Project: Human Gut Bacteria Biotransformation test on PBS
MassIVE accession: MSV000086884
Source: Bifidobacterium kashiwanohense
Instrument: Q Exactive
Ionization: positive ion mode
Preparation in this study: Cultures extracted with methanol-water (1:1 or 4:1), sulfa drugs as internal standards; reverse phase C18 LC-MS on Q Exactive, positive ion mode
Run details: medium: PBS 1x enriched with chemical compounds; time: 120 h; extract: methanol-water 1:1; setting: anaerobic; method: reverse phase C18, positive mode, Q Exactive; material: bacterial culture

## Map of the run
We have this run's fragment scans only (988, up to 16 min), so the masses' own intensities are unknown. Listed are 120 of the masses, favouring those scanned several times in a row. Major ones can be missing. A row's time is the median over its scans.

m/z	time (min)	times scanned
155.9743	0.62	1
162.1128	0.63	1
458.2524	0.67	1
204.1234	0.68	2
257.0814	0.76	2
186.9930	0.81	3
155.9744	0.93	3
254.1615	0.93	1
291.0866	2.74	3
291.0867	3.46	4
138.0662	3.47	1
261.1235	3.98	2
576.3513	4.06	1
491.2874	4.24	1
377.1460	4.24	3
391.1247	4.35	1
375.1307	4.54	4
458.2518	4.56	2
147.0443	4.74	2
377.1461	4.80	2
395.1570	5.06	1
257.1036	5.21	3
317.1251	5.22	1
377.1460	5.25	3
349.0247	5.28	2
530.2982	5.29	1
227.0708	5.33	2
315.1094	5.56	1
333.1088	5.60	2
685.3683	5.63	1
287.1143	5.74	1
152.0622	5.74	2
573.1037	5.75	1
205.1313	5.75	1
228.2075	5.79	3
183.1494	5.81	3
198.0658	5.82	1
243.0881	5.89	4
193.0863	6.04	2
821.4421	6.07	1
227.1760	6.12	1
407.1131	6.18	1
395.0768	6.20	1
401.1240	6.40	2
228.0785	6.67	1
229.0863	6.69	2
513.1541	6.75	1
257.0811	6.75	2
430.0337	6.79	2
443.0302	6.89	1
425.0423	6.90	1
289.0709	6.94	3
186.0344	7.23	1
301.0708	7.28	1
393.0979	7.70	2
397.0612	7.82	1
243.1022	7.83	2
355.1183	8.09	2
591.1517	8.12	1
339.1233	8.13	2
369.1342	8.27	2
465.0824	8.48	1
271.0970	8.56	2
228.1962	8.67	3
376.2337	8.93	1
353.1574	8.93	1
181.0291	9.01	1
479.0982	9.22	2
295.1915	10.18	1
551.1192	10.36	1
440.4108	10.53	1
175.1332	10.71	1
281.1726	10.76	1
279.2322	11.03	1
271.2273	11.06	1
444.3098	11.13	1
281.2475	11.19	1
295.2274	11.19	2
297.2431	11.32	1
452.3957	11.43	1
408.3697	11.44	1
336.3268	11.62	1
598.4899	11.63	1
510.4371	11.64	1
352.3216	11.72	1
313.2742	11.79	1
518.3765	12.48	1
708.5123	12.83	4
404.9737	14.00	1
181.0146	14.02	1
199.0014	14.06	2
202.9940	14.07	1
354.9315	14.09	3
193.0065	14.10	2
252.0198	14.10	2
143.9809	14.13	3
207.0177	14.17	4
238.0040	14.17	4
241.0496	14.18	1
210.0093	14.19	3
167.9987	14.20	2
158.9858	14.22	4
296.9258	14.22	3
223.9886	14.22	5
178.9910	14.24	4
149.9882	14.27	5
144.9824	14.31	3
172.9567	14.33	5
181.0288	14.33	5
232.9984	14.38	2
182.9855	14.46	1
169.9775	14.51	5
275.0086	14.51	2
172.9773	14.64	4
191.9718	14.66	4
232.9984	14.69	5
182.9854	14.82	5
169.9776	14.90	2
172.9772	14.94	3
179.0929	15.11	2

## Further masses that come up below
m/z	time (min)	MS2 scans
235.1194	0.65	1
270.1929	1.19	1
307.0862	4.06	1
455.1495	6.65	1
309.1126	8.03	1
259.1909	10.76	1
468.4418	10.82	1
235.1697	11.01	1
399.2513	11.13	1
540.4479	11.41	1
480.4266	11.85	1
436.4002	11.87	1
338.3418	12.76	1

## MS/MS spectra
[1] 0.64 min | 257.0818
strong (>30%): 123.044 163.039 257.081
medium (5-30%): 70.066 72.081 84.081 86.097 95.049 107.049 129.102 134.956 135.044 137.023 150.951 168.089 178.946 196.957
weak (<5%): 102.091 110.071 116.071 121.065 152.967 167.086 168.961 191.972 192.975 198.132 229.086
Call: [M+H]+, C15H12O4, O=C1c2ccc(O)cc2OCC1c1ccc(O)cc1, Dihydrodaidzein [level 2]. Belongs to Phenylpropanoids and polyketides / Isoflavonoids.
Annotated peaks: 95.049: C6H7O+ (piece *c1ccc(O)cc1); 107.049: C7H7O+ (loss of C8H6O3); 121.065: C8H9O+ (loss of C7H4O3); 123.044: C7H7O2+ (loss of C8H6O2); 135.044: C8H7O2+ (loss of C7H6O2); 137.023: C7H5O3+ (loss of C8H8O); 163.039: C9H7O3+ (piece *C1COc2cc(O)ccc2C1=O); 229.086: C14H13O3+ (loss of CO); 257.081: C15H13O4+ (precursor)

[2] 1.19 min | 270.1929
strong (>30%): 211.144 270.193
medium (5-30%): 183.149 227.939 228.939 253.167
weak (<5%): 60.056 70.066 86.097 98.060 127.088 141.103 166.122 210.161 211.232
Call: Tentatively cyclo(L-Leu-Arg), CC(C)CC1NC(=O)C(CCCNC(=N)N)NC1=O or a related isomer (C12H23N5O2, [M+H]+). Likely class: Carboxylic acids and derivatives.
Annotated peaks: 70.066: C4H8N+; 98.060: C5H8NO+ (loss of C7H16N4O); 183.149: C10H19N2O+ (loss of C2H5N3O); 211.144: C11H19N2O2+ (loss of CH5N3); 253.167: C12H21N4O2+ (loss of NH3); 270.193: C12H24N5O2+ (precursor)
Possible structures for C12H23N5O2 [M+H]+ (probability): cyclo(L-Leu-Arg), CC(C)CC1NC(=O)C(CCCNC(=N)N)NC1=O: 0.26; CCC(C)C1NC(=O)C(CCCNC(=N)N)NC1=O (in silico): 0.08; other: 0.66

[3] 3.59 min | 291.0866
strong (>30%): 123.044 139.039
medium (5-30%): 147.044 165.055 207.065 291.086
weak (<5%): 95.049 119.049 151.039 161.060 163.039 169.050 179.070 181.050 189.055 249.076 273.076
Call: Neutral formula C15H14O6 ([M+H]+); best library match epicatechin, SMILES Oc1cc(O)c2c(c1)OC(c1ccc(O)c(O)c1)C(O)C2. The spectrum does not separate it from 3`,4,4`,5,7-Pentahydroxyflavan (Oc1cc(O)c2c(c1)OC(c1ccc(O)c(O)c1)CC2O). (Phenylpropanoids and polyketides > Flavonoids).
Annotated peaks: 95.049: C6H7O+ (loss of C9H8O5); 119.049: C8H7O+ (loss of C7H8O5); 123.044: C7H7O2+ (loss of C8H8O4); 139.039: C7H7O3+ (loss of C8H8O3); 147.044: C9H7O2+ (loss of C6H8O4); 151.039: C8H7O3+ (loss of C7H8O3); 161.060: C10H9O2+ (loss of C5H6O4); 163.039: C9H7O3+ (loss of C6H8O3); 165.055: C9H9O3+ (loss of C6H6O3); 169.050: C8H9O4+ (loss of C7H6O2); 179.070: C10H11O3+ (loss of C5H4O3); 181.050: C9H9O4+ (loss of C6H6O2); 189.055: C11H9O3+ (loss of C4H6O3); 207.065: C11H11O4+ (loss of C4H4O2); 249.076: C13H13O5+ (loss of C2H2O); 273.076: C15H13O5+ (loss of H2O); 291.086: C15H15O6+ (precursor)

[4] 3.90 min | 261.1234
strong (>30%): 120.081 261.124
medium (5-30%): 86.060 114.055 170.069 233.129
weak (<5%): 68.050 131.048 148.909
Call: Formula C14H16N2O3, ion [M+H]+. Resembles cyclo(Phe-4-Hyp) (c1ccccc1CC1NC(=O)C2CC(O)CN2C1=O) but not peak for peak; possibly an isomer. Compound class: Carboxylic acids and derivatives.
Annotated peaks: 114.055: C5H8NO2+ (loss of C9H9NO); 120.081: C8H10N+ (loss of C6H7NO3); 131.048: C9H7O+ (loss of C5H10N2O2); 233.129: C13H17N2O2+ (loss of CO); 261.124: C14H17N2O3+ (precursor)

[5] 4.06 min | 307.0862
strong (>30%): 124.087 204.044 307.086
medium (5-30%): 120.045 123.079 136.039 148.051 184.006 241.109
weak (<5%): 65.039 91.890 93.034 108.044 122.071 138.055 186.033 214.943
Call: [M+H]+ of C13H14N4O3S, probably Cc1cc(C)nc(NS(=O)(=O)c2ccc(NC=O)cc2)n1. Likely class: Benzene and substituted derivatives.
Annotated peaks: 65.039: C5H5+; 93.034: C6H5O+; 108.044: C6H6NO+ (loss of C7H9N3O2S); 120.045: C7H6NO+ (piece *c1ccc(NC=O)cc1); 122.071: C6H8N3+ (piece *Nc1nc(C)cc(C)n1); 123.079: C6H9N3+•; 124.087: C6H10N3+ (piece *Nc1nc(C)cc(C)n1); 136.039: C7H6NO2+ (loss of C6H9N3OS); 138.055: C7H8NO2+ (loss of C6H7N3OS); 148.051: C7H6N3O+ (loss of C6H9NO2S); 184.006: C7H6NO3S+ (piece *S(=O)(=O)c1ccc(NC=O)cc1); 186.033: C6H8N3O2S+ (piece *S(=O)(=O)Nc1nc(C)cc(C)n1); 204.044: C6H10N3O3S+ (loss of C7H5N); 241.109: C13H13N4O+ (loss of H2O2S); 307.086: C13H15N4O3S+ (precursor)
Possible structures for C13H14N4O3S [M+H]+ (probability): Cc1cc(C)nc(NS(=O)(=O)c2ccc(NC=O)cc2)n1: 0.73; other: 0.27

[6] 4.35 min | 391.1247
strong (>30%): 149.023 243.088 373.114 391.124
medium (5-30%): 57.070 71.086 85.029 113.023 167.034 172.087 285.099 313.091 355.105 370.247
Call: Tentatively Cc1cc2nc3c(=O)[nH]c(=O)nc-3n(CC(O)C(O)C(O)C(=O)O)c2cc1C (C17H18N4O7, [M+H]+). Likely class: Pteridines and derivatives.
Annotated peaks: 57.070: C4H9+; 71.086: C5H11+; 85.029: C4H5O2+; 113.023: C5H5O3+; 149.023: C8H5O3+; 167.034: C8H7O4+; 172.087: C10H10N3+; 243.088: C12H11N4O2+ (loss of C5H8O5); 285.099: C14H13N4O3+ (loss of C3H6O4); 355.105: C17H15N4O5+ (loss of 2 H2O); 373.114: C17H17N4O6+ (loss of H2O); 391.124: C17H19N4O7+ (precursor)
Possible structures for C17H18N4O7 [M+H]+ (probability): Cc1cc2nc3c(=O)[nH]c(=O)nc-3n(CC(O)C(O)C(O)C(=O)O)c2cc1C: 0.61; other: 0.39

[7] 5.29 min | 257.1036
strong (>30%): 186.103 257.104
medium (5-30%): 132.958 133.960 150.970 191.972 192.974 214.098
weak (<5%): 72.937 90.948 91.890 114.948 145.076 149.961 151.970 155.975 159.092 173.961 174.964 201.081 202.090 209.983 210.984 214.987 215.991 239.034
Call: [M+H]+ of C13H12N4O2, probably Lumiflavin, Cc1cc2nc3c(O)nc(=O)nc-3n(C)c2cc1C.

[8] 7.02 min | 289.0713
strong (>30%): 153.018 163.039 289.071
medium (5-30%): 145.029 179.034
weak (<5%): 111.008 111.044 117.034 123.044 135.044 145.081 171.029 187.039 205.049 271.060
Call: [M+H]+ of Eriodictyol (C15H12O6); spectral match. O=C1CC(c2ccc(O)c(O)c2)Oc2cc(O)cc(O)c21 The isomer O=C1c2cc(O)cc(O)c2OCC1c1ccc(O)c(O)c1 fits about as well. Class: Phenylpropanoids and polyketides > Flavonoids.
Annotated peaks: 111.008: C5H3O3+ (loss of C10H10O3); 111.044: C6H7O2+ (loss of C9H6O4); 117.034: C8H5O+ (loss of C7H8O5); 123.044: C7H7O2+ (loss of C8H6O4); 135.044: C8H7O2+ (loss of C7H6O4); 145.029: C9H5O2+ (loss of C6H8O4); 153.018: C7H5O4+ (loss of C8H8O2); 163.039: C9H7O3+ (loss of C6H6O3); 171.029: C7H7O5+ (loss of C8H6O); 179.034: C9H7O4+ (loss of C6H6O2); 187.039: C11H7O3+ (loss of C4H6O3); 205.049: C11H9O4+ (loss of C4H4O2); 271.060: C15H11O5+ (loss of H2O); 289.071: C15H13O6+ (precursor)

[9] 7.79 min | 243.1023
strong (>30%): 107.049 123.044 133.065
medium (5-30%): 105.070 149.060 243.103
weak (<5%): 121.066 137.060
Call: [M+H]+ of Equol (C15H14O3); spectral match. Oc1ccc(C2COc3cc(O)ccc3C2)cc1. Belongs to Phenylpropanoids and polyketides / Isoflavonoids.
Annotated peaks: 105.070: C8H9+ (loss of C7H6O3); 107.049: C7H7O+ hydroxybenzyl; 121.066: C8H9O+ (loss of C7H6O2); 123.044: C7H7O2+ (loss of C8H8O); 133.065: C9H9O+ (loss of C6H6O2); 137.060: C8H9O2+ (loss of C7H6O); 149.060: C9H9O2+ (piece *C1COc2cc(O)ccc2C1); 243.103: C15H15O3+ (precursor)

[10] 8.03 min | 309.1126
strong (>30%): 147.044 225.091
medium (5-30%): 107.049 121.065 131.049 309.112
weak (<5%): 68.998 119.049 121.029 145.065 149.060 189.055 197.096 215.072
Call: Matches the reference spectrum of Bisdemethoxycurcumin. Formula C19H16O4, ion [M+H]+, structure O=C(C=Cc1ccc(O)cc1)CC(=O)C=Cc1ccc(O)cc1. The isomer 5-hydroxy-1,7-bis(4-hydroxyphenyl)hepta-1,4,6-trien-3-one (O=C(C=Cc1ccc(O)cc1)C=C(O)C=Cc1ccc(O)cc1) fits about as well. (Phenylpropanoids and polyketides / Diarylheptanoids).
Annotated peaks: 68.998: C3HO2+; 107.049: C7H7O+; 119.049: C8H7O+ (loss of C11H10O3); 121.029: C7H5O2+ (loss of C12H12O2); 121.065: C8H9O+ (loss of C11H8O3); 131.049: C9H7O+ (loss of C10H10O3); 145.065: C10H9O+ (loss of C9H8O3); 147.044: C9H7O2+ (loss of C10H10O2); 149.060: C9H9O2+ (loss of C10H8O2); 189.055: C11H9O3+ (loss of C8H8O); 197.096: C14H13O+ (loss of C5H4O3); 225.091: C15H13O2+ (loss of C4H4O2); 309.112: C19H17O4+ (precursor)

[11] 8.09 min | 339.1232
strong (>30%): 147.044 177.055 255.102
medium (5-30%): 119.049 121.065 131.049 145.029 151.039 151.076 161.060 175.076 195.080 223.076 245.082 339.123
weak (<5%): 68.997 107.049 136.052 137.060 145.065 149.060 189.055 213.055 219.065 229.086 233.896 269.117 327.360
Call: C20H18O5, seen as [M+H]+. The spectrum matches Demethoxycurcumin, COc1cc(C=CC(=O)CC(=O)C=Cc2ccc(O)cc2)ccc1O (MSI level 2). Belongs to Diarylheptanoids.
Annotated peaks: 68.997: C3HO2+; 107.049: C7H7O+; 119.049: C8H7O+ (piece *C=Cc1ccc(O)cc1); 121.065: C8H9O+ (piece *C=Cc1ccc(O)cc1); 131.049: C9H7O+; 137.060: C8H9O2+; 145.029: C9H5O2+ (loss of C11H14O3); 145.065: C10H9O+ (loss of C10H10O4); 147.044: C9H7O2+ coumaroyl acylium; 149.060: C9H9O2+ (loss of C11H10O3); 151.039: C8H7O3+ (loss of C12H12O2); 151.076: C9H11O2+ (loss of C11H8O3); 161.060: C10H9O2+ (piece *CC(=O)C=Cc1ccc(O)cc1); 175.076: C11H11O2+ (loss of C9H8O3); 177.055: C10H9O3+ feruloyl acylium; 189.055: C11H9O3+ (loss of C9H10O2); 195.080: C14H11O+ (loss of C6H8O4); 213.055: C13H9O3+ (loss of C7H10O2); 219.065: C12H11O4+ (piece *C(=O)CC(=O)C=Cc1ccc(O)c(OC)c1); 223.076: C15H11O2+ (loss of C5H8O3); 229.086: C14H13O3+ (loss of C6H6O2); 255.102: C16H15O3+ (loss of C4H4O2); 269.117: C17H17O3+ (loss of C3H2O2); 339.123: C20H19O5+ (precursor)

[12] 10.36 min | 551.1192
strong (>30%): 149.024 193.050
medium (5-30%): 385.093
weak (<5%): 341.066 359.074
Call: [M+H]+ of C28H22O12, probably O=C(O)c1ccc(C(=O)OCCOC(=O)c2ccc(C(=O)OCCOC(=O)c3ccc(C(=O)O)cc3)cc2)cc1. Likely class: Carboxylic acids and derivatives.
Annotated peaks: 149.024: C8H5O3+ (piece *C(=O)c1ccc(C(=O)O)cc1); 193.050: C10H9O4+ (piece *CCOC(=O)c1ccc(C(=O)O)cc1); 385.093: C20H17O8+ (piece *CCOC(=O)c1ccc(C(=O)OCCOC(=O)c2ccc(C(=O)O)cc2)cc1)
Possible structures for C28H22O12 [M+H]+ (probability): O=C(O)c1ccc(C(=O)OCCOC(=O)c2ccc(C(=O)OCCOC(=O)c3ccc(C(=O)O)cc3)cc2)cc1: 0.74; other: 0.26

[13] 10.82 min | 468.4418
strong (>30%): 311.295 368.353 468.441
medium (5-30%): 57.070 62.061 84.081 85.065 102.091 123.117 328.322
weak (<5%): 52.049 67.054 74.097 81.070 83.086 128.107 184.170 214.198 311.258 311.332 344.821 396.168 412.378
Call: [M+H]+ of C29H57NO3; probably CCCCCCCCCCCCCCCCCC(=O)OCCN1C(C)(C)CC(O)CC1(C)C or a near isomer. Likely class: Fatty Acyls.
Annotated peaks: 57.070: C4H9+; 62.061: C2H8NO+; 81.070: C6H9+; 84.081: C5H10N+; 85.065: C5H9O+; 102.091: C5H12NO+; 123.117: C9H15+; 311.295: C20H39O2+ (loss of C9H19NO); 328.322: C20H42NO2+ (loss of C9H16O); 368.353: C23H46NO2+ (loss of C6H12O); 468.441: C29H58NO3+ (precursor)

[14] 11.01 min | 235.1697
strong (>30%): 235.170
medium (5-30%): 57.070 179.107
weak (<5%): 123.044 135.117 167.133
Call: [M+H]+ of C15H22O2, probably 3,5-Ditert-butyl-4-hydroxybenzaldehyde, CC(C)(C)c1cc(C=O)cc(C(C)(C)C)c1O.
Annotated peaks: 57.070: C4H9+ (piece *C(C)(C)C); 123.044: C7H7O2+ (loss of C8H16); 179.107: C11H15O2+ (piece *c1cc(C=O)cc(C(C)(C)C)c1O); 235.170: C15H23O2+ (precursor)
Possible structures for C15H22O2 [M+H]+ (probability): 3,5-Ditert-butyl-4-hydroxybenzaldehyde, CC(C)(C)c1cc(C=O)cc(C(C)(C)C)c1O: 0.88; 3,5-Di-tert-butylsalicylaldehyde, CC(C)(C)c1cc(C=O)c(O)c(C(C)(C)C)c1: 0.06; other: 0.06

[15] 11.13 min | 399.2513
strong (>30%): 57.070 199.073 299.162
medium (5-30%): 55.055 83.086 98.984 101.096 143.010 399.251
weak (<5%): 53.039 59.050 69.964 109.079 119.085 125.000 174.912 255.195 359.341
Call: [M+H]+ of C18H39O7P: Tri(butoxyethyl)phosphate, CCCCOCCOP(=O)(OCCOCCCC)OCCOCCCC. Likely class: Organic phosphoric acids and derivatives.
Annotated peaks: 55.055: C4H7+; 57.070: C4H9+ (piece *CCCC); 83.086: C6H11+; 98.984: H4O4P+; 101.096: C6H13O+ (piece *CCOCCCC); 125.000: C2H6O4P+; 143.010: C2H8O5P+; 199.073: C6H16O5P+; 299.162: C12H28O6P+ (piece *OP(=O)(OCCOCCCC)OCCOCCCC); 399.251: C18H40O7P+ (precursor)
Possible structures for C18H39O7P [M+H]+ (probability): Tri(butoxyethyl)phosphate, CCCCOCCOP(=O)(OCCOCCCC)OCCOCCCC: 0.97; other: 0.03

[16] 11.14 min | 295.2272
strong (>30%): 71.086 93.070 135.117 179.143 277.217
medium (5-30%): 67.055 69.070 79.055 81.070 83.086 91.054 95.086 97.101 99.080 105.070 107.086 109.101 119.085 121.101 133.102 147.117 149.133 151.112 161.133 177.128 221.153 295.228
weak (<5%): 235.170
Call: [M+H]+ of FA 18:3;O, C18H30O3; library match, given at the level the spectrum supports. Compound class: fatty acid.
Annotated peaks: 67.055: C5H7+; 69.070: C5H9+; 71.086: C5H11+; 79.055: C6H7+; 81.070: C6H9+; 83.086: C6H11+; 91.054: C7H7+; 93.070: C7H9+; 95.086: C7H11+; 97.101: C7H13+ (loss of C11H18O3); 99.080: C6H11O+ (loss of C12H20O2); 105.070: C8H9+ (loss of C10H22O3); 107.086: C8H11+ (loss of C10H20O3); 109.101: C8H13+ (loss of C10H18O3); 119.085: C9H11+ (loss of C9H20O3); 121.101: C9H13+ (loss of C9H18O3); 133.102: C10H13+ (loss of C8H18O3); 135.117: C10H15+ (loss of C8H16O3); 147.117: C11H15+ (loss of C7H16O3); 149.133: C11H17+ (loss of C7H14O3); 151.112: C10H15O+ (loss of C8H16O2); 161.133: C12H17+ (loss of C6H14O3); 177.128: C12H17O+ (loss of C6H14O2); 179.143: C12H19O+ (loss of C6H12O2); 235.170: C15H23O2+ (loss of C3H8O); 277.217: C18H29O2+ (loss of H2O); 295.228: C18H31O3+ (precursor)

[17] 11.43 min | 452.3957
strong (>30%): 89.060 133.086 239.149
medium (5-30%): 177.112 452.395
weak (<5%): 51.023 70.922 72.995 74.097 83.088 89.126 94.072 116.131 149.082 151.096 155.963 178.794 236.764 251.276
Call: [M+NH4]+ of C24H50O6; probably CCCCCCCCCCCCCCOCCOCCOCCOCCOCCO or a near isomer. Likely class: Organooxygen compounds.
Annotated peaks: 151.096: C6H15O4+; 239.149: C10H23O6+; 452.395: C24H54NO6+ (precursor)

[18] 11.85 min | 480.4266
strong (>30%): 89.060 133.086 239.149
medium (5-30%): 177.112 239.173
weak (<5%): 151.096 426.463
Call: Tentatively 2-[2-[2-[2-(2-hexadecoxyethoxy)ethoxy]ethoxy]ethoxy]ethanol, CCCCCCCCCCCCCCCCOCCOCCOCCOCCOCCO or a related isomer (C26H54O6, [M+NH4]+). Likely class: Organooxygen compounds.
Annotated peaks: 151.096: C6H15O4+; 239.149: C10H23O6+

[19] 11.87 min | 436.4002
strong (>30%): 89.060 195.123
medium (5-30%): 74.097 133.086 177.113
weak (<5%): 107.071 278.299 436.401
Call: Tentatively 2-[2-[2-(2-hexadecoxyethoxy)ethoxy]ethoxy]ethanol, CCCCCCCCCCCCCCCCOCCOCCOCCOCCO or a related isomer (C24H50O5, [M+NH4]+). Likely class: Organooxygen compounds.
Annotated peaks: 107.071: C4H11O3+; 195.123: C8H19O5+; 436.401: C24H54NO5+ (precursor)

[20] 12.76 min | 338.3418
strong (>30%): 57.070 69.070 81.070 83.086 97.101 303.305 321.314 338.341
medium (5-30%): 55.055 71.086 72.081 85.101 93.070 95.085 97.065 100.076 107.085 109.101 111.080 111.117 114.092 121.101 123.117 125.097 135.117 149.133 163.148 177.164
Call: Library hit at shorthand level: FA 22:1 amide | C22H43NO | [M+H]+. Belongs to fatty acid amide.
Annotated peaks: 55.055: C4H7+; 57.070: C4H9+; 69.070: C5H9+; 71.086: C5H11+; 81.070: C6H9+; 83.086: C6H11+; 85.101: C6H13+; 93.070: C7H9+; 95.085: C7H11+; 97.065: C6H9O+; 97.101: C7H13+; 100.076: C5H10NO+; 107.085: C8H11+; 109.101: C8H13+; 111.080: C7H11O+; 111.117: C8H15+; 114.092: C6H12NO+; 121.101: C9H13+; 123.117: C9H15+; 125.097: C8H13O+; 135.117: C10H15+; 149.133: C11H17+; 163.148: C12H19+; 177.164: C13H21+; 303.305: C22H39+ (loss of H2O + NH3); 338.341: C22H44NO+ (precursor)

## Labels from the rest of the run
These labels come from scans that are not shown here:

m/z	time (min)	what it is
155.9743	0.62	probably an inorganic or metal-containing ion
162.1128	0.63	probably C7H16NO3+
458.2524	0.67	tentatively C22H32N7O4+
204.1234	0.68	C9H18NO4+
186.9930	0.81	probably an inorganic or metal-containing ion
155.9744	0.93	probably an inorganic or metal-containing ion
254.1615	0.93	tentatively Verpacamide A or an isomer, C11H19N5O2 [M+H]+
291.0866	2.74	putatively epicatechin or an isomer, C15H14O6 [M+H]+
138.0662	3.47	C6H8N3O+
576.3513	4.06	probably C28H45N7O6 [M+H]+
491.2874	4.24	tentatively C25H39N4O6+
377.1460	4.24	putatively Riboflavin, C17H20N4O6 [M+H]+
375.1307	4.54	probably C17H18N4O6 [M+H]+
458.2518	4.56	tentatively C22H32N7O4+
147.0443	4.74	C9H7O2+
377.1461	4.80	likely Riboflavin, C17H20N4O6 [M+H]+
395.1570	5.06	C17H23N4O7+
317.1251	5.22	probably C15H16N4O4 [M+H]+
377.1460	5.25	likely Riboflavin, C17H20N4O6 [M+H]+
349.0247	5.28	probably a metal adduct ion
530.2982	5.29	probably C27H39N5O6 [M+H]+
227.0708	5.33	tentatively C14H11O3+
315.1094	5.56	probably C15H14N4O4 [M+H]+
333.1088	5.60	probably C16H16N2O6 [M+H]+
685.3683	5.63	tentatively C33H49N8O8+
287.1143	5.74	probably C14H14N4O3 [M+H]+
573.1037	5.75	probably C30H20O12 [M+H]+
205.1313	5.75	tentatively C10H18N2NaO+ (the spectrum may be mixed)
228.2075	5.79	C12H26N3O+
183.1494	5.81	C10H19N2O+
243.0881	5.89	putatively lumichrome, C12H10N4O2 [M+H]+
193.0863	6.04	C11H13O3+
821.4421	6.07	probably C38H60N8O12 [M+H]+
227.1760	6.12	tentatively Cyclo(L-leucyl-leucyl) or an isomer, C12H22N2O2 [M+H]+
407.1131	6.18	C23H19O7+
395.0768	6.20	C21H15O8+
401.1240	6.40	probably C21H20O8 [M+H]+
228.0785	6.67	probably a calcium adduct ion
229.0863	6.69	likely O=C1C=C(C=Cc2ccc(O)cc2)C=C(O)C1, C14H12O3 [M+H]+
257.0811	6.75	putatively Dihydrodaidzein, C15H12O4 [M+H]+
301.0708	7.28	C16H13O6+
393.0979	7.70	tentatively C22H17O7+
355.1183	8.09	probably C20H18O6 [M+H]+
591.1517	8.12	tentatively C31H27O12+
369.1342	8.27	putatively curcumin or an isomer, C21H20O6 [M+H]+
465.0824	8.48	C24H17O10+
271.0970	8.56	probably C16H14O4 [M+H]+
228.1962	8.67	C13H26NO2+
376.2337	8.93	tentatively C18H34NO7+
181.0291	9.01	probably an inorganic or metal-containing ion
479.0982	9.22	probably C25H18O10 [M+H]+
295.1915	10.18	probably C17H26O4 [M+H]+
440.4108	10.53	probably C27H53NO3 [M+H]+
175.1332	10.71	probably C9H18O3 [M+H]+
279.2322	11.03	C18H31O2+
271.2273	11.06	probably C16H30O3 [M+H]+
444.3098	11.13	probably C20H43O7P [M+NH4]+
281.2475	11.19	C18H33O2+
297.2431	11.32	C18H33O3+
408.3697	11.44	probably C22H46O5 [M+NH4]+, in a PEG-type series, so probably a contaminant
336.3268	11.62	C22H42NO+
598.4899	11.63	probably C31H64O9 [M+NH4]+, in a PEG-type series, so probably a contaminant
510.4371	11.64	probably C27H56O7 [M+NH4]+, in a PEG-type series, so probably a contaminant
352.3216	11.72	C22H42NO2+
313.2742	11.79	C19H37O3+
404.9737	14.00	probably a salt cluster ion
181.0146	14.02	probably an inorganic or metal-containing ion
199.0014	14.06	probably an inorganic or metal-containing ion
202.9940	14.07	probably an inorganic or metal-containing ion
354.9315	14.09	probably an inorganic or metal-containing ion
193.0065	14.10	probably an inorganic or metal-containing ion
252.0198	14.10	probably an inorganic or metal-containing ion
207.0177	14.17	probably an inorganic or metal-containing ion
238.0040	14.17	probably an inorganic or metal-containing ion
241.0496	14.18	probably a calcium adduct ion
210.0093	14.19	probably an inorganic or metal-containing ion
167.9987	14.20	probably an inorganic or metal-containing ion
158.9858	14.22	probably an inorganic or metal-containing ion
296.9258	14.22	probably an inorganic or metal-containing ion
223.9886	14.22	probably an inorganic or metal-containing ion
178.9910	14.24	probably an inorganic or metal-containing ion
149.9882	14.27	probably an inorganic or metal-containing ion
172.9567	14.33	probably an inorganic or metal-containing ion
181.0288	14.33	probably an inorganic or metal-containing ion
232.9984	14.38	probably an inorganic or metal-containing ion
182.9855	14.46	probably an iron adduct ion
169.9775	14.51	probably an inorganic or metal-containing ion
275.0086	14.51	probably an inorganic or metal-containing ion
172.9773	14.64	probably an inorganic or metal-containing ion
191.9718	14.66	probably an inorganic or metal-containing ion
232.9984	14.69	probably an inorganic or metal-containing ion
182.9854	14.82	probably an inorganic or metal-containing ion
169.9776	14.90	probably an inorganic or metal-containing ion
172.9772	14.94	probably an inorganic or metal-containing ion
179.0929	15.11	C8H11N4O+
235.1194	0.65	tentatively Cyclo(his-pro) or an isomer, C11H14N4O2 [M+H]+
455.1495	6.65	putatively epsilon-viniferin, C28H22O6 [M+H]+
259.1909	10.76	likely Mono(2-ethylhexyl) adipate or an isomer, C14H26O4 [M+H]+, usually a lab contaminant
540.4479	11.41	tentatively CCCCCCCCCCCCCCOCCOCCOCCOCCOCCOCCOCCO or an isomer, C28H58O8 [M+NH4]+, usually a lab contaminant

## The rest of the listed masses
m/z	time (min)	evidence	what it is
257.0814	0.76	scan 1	putatively Dihydrodaidzein, C15H12O4 [M+H]+
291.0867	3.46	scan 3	putatively epicatechin or an isomer, C15H14O6 [M+H]+
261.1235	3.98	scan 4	tentatively cyclo(Phe-4-Hyp) or an isomer, C14H16N2O3 [M+H]+
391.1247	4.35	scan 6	tentatively Cc1cc2nc3c(=O)[nH]c(=O)nc-3n(CC(O)C(O)C(O)C(=O)O)c2cc1C, C17H18N4O7 [M+H]+
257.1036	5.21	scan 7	likely Lumiflavin, C13H12N4O2 [M+H]+
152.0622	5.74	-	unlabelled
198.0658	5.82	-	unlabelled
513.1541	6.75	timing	probably [2M+H]+ of the molecule that gives 257.0811 (putatively Dihydrodaidzein)
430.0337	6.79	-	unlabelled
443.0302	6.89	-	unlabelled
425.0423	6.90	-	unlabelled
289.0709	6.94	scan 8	putatively Eriodictyol or an isomer, C15H12O6 [M+H]+
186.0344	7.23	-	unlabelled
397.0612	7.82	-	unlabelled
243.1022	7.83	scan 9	putatively Equol, C15H14O3 [M+H]+
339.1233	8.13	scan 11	putatively Demethoxycurcumin, C20H18O5 [M+H]+
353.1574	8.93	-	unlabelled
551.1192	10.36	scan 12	likely O=C(O)c1ccc(C(=O)OCCOC(=O)c2ccc(C(=O)OCCOC(=O)c3ccc(C(=O)O)cc3)cc2)cc1, C28H22O12 [M+H]+, usually a lab contaminant
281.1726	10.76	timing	probably [M+Na]+ of the molecule that gives 259.1909 (likely Mono(2-ethylhexyl) adipate or an isomer), usually a lab contaminant
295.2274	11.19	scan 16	putatively FA 18:3;O, C18H30O3 [M+H]+
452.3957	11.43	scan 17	likely CCCCCCCCCCCCCCOCCOCCOCCOCCOCCO or an isomer, C24H50O6 [M+NH4]+, usually a lab contaminant
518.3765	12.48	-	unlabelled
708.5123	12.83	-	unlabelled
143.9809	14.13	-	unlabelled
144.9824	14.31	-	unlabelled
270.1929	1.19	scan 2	tentatively cyclo(L-Leu-Arg) or an isomer, C12H23N5O2 [M+H]+
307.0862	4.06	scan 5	likely Cc1cc(C)nc(NS(=O)(=O)c2ccc(NC=O)cc2)n1, C13H14N4O3S [M+H]+
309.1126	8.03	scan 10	putatively Bisdemethoxycurcumin or an isomer, C19H16O4 [M+H]+
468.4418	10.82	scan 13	likely CCCCCCCCCCCCCCCCCC(=O)OCCN1C(C)(C)CC(O)CC1(C)C or an isomer, C29H57NO3 [M+H]+, usually a lab contaminant
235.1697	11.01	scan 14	likely 3,5-Ditert-butyl-4-hydroxybenzaldehyde, C15H22O2 [M+H]+, usually a lab contaminant
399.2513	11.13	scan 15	Tri(butoxyethyl)phosphate, C18H39O7P [M+H]+, usually a lab contaminant
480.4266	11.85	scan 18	tentatively 2-[2-[2-[2-(2-hexadecoxyethoxy)ethoxy]ethoxy]ethoxy]ethanol or an isomer, C26H54O6 [M+NH4]+, usually a lab contaminant
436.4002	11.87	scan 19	tentatively 2-[2-[2-(2-hexadecoxyethoxy)ethoxy]ethoxy]ethanol or an isomer, C24H50O5 [M+NH4]+, usually a lab contaminant
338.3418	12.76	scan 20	putatively FA 22:1 amide, C22H43NO [M+H]+, usually a lab contaminant

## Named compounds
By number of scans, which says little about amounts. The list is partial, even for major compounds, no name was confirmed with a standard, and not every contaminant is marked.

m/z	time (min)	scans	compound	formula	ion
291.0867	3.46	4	putatively epicatechin or an isomer	C15H14O6	[M+H]+
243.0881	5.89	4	putatively lumichrome	C12H10N4O2	[M+H]+
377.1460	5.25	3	likely Riboflavin	C17H20N4O6	[M+H]+
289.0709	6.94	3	putatively Eriodictyol or an isomer	C15H12O6	[M+H]+
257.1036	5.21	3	likely Lumiflavin	C13H12N4O2	[M+H]+
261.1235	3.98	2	tentatively cyclo(Phe-4-Hyp) or an isomer	C14H16N2O3	[M+H]+
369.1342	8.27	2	putatively curcumin or an isomer	C21H20O6	[M+H]+
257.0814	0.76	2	putatively Dihydrodaidzein	C15H12O4	[M+H]+
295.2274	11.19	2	putatively FA 18:3;O	C18H30O3	[M+H]+
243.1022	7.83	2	putatively Equol	C15H14O3	[M+H]+
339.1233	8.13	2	putatively Demethoxycurcumin	C20H18O5	[M+H]+
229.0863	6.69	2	likely O=C1C=C(C=Cc2ccc(O)cc2)C=C(O)C1	C14H12O3	[M+H]+
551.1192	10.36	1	likely O=C(O)c1ccc(C(=O)OCCOC(=O)c2ccc(C(=O)OCCOC(=O)c3ccc(C(=O)O)cc3)cc2)cc1, usually a lab contaminant	C28H22O12	[M+H]+
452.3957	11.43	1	likely CCCCCCCCCCCCCCOCCOCCOCCOCCOCCO or an isomer, usually a lab contaminant	C24H50O6	[M+NH4]+
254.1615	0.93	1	tentatively Verpacamide A or an isomer	C11H19N5O2	[M+H]+
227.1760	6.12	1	tentatively Cyclo(L-leucyl-leucyl) or an isomer	C12H22N2O2	[M+H]+
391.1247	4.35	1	tentatively Cc1cc2nc3c(=O)[nH]c(=O)nc-3n(CC(O)C(O)C(O)C(=O)O)c2cc1C	C17H18N4O7	[M+H]+
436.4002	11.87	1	tentatively 2-[2-[2-(2-hexadecoxyethoxy)ethoxy]ethoxy]ethanol or an isomer, usually a lab contaminant	C24H50O5	[M+NH4]+
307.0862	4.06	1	likely Cc1cc(C)nc(NS(=O)(=O)c2ccc(NC=O)cc2)n1	C13H14N4O3S	[M+H]+
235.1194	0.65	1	tentatively Cyclo(his-pro) or an isomer	C11H14N4O2	[M+H]+
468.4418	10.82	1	likely CCCCCCCCCCCCCCCCCC(=O)OCCN1C(C)(C)CC(O)CC1(C)C or an isomer, usually a lab contaminant	C29H57NO3	[M+H]+
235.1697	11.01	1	likely 3,5-Ditert-butyl-4-hydroxybenzaldehyde, usually a lab contaminant	C15H22O2	[M+H]+
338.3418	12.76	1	putatively FA 22:1 amide, usually a lab contaminant	C22H43NO	[M+H]+
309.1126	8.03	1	putatively Bisdemethoxycurcumin or an isomer	C19H16O4	[M+H]+
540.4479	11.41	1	tentatively CCCCCCCCCCCCCCOCCOCCOCCOCCOCCOCCOCCO or an isomer, usually a lab contaminant	C28H58O8	[M+NH4]+
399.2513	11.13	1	Tri(butoxyethyl)phosphate, usually a lab contaminant	C18H39O7P	[M+H]+
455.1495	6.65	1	putatively epsilon-viniferin	C28H22O6	[M+H]+
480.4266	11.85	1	tentatively 2-[2-[2-[2-(2-hexadecoxyethoxy)ethoxy]ethoxy]ethoxy]ethanol or an isomer, usually a lab contaminant	C26H54O6	[M+NH4]+
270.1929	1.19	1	tentatively cyclo(L-Leu-Arg) or an isomer	C12H23N5O2	[M+H]+
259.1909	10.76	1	likely Mono(2-ethylhexyl) adipate or an isomer, usually a lab contaminant	C14H26O4	[M+H]+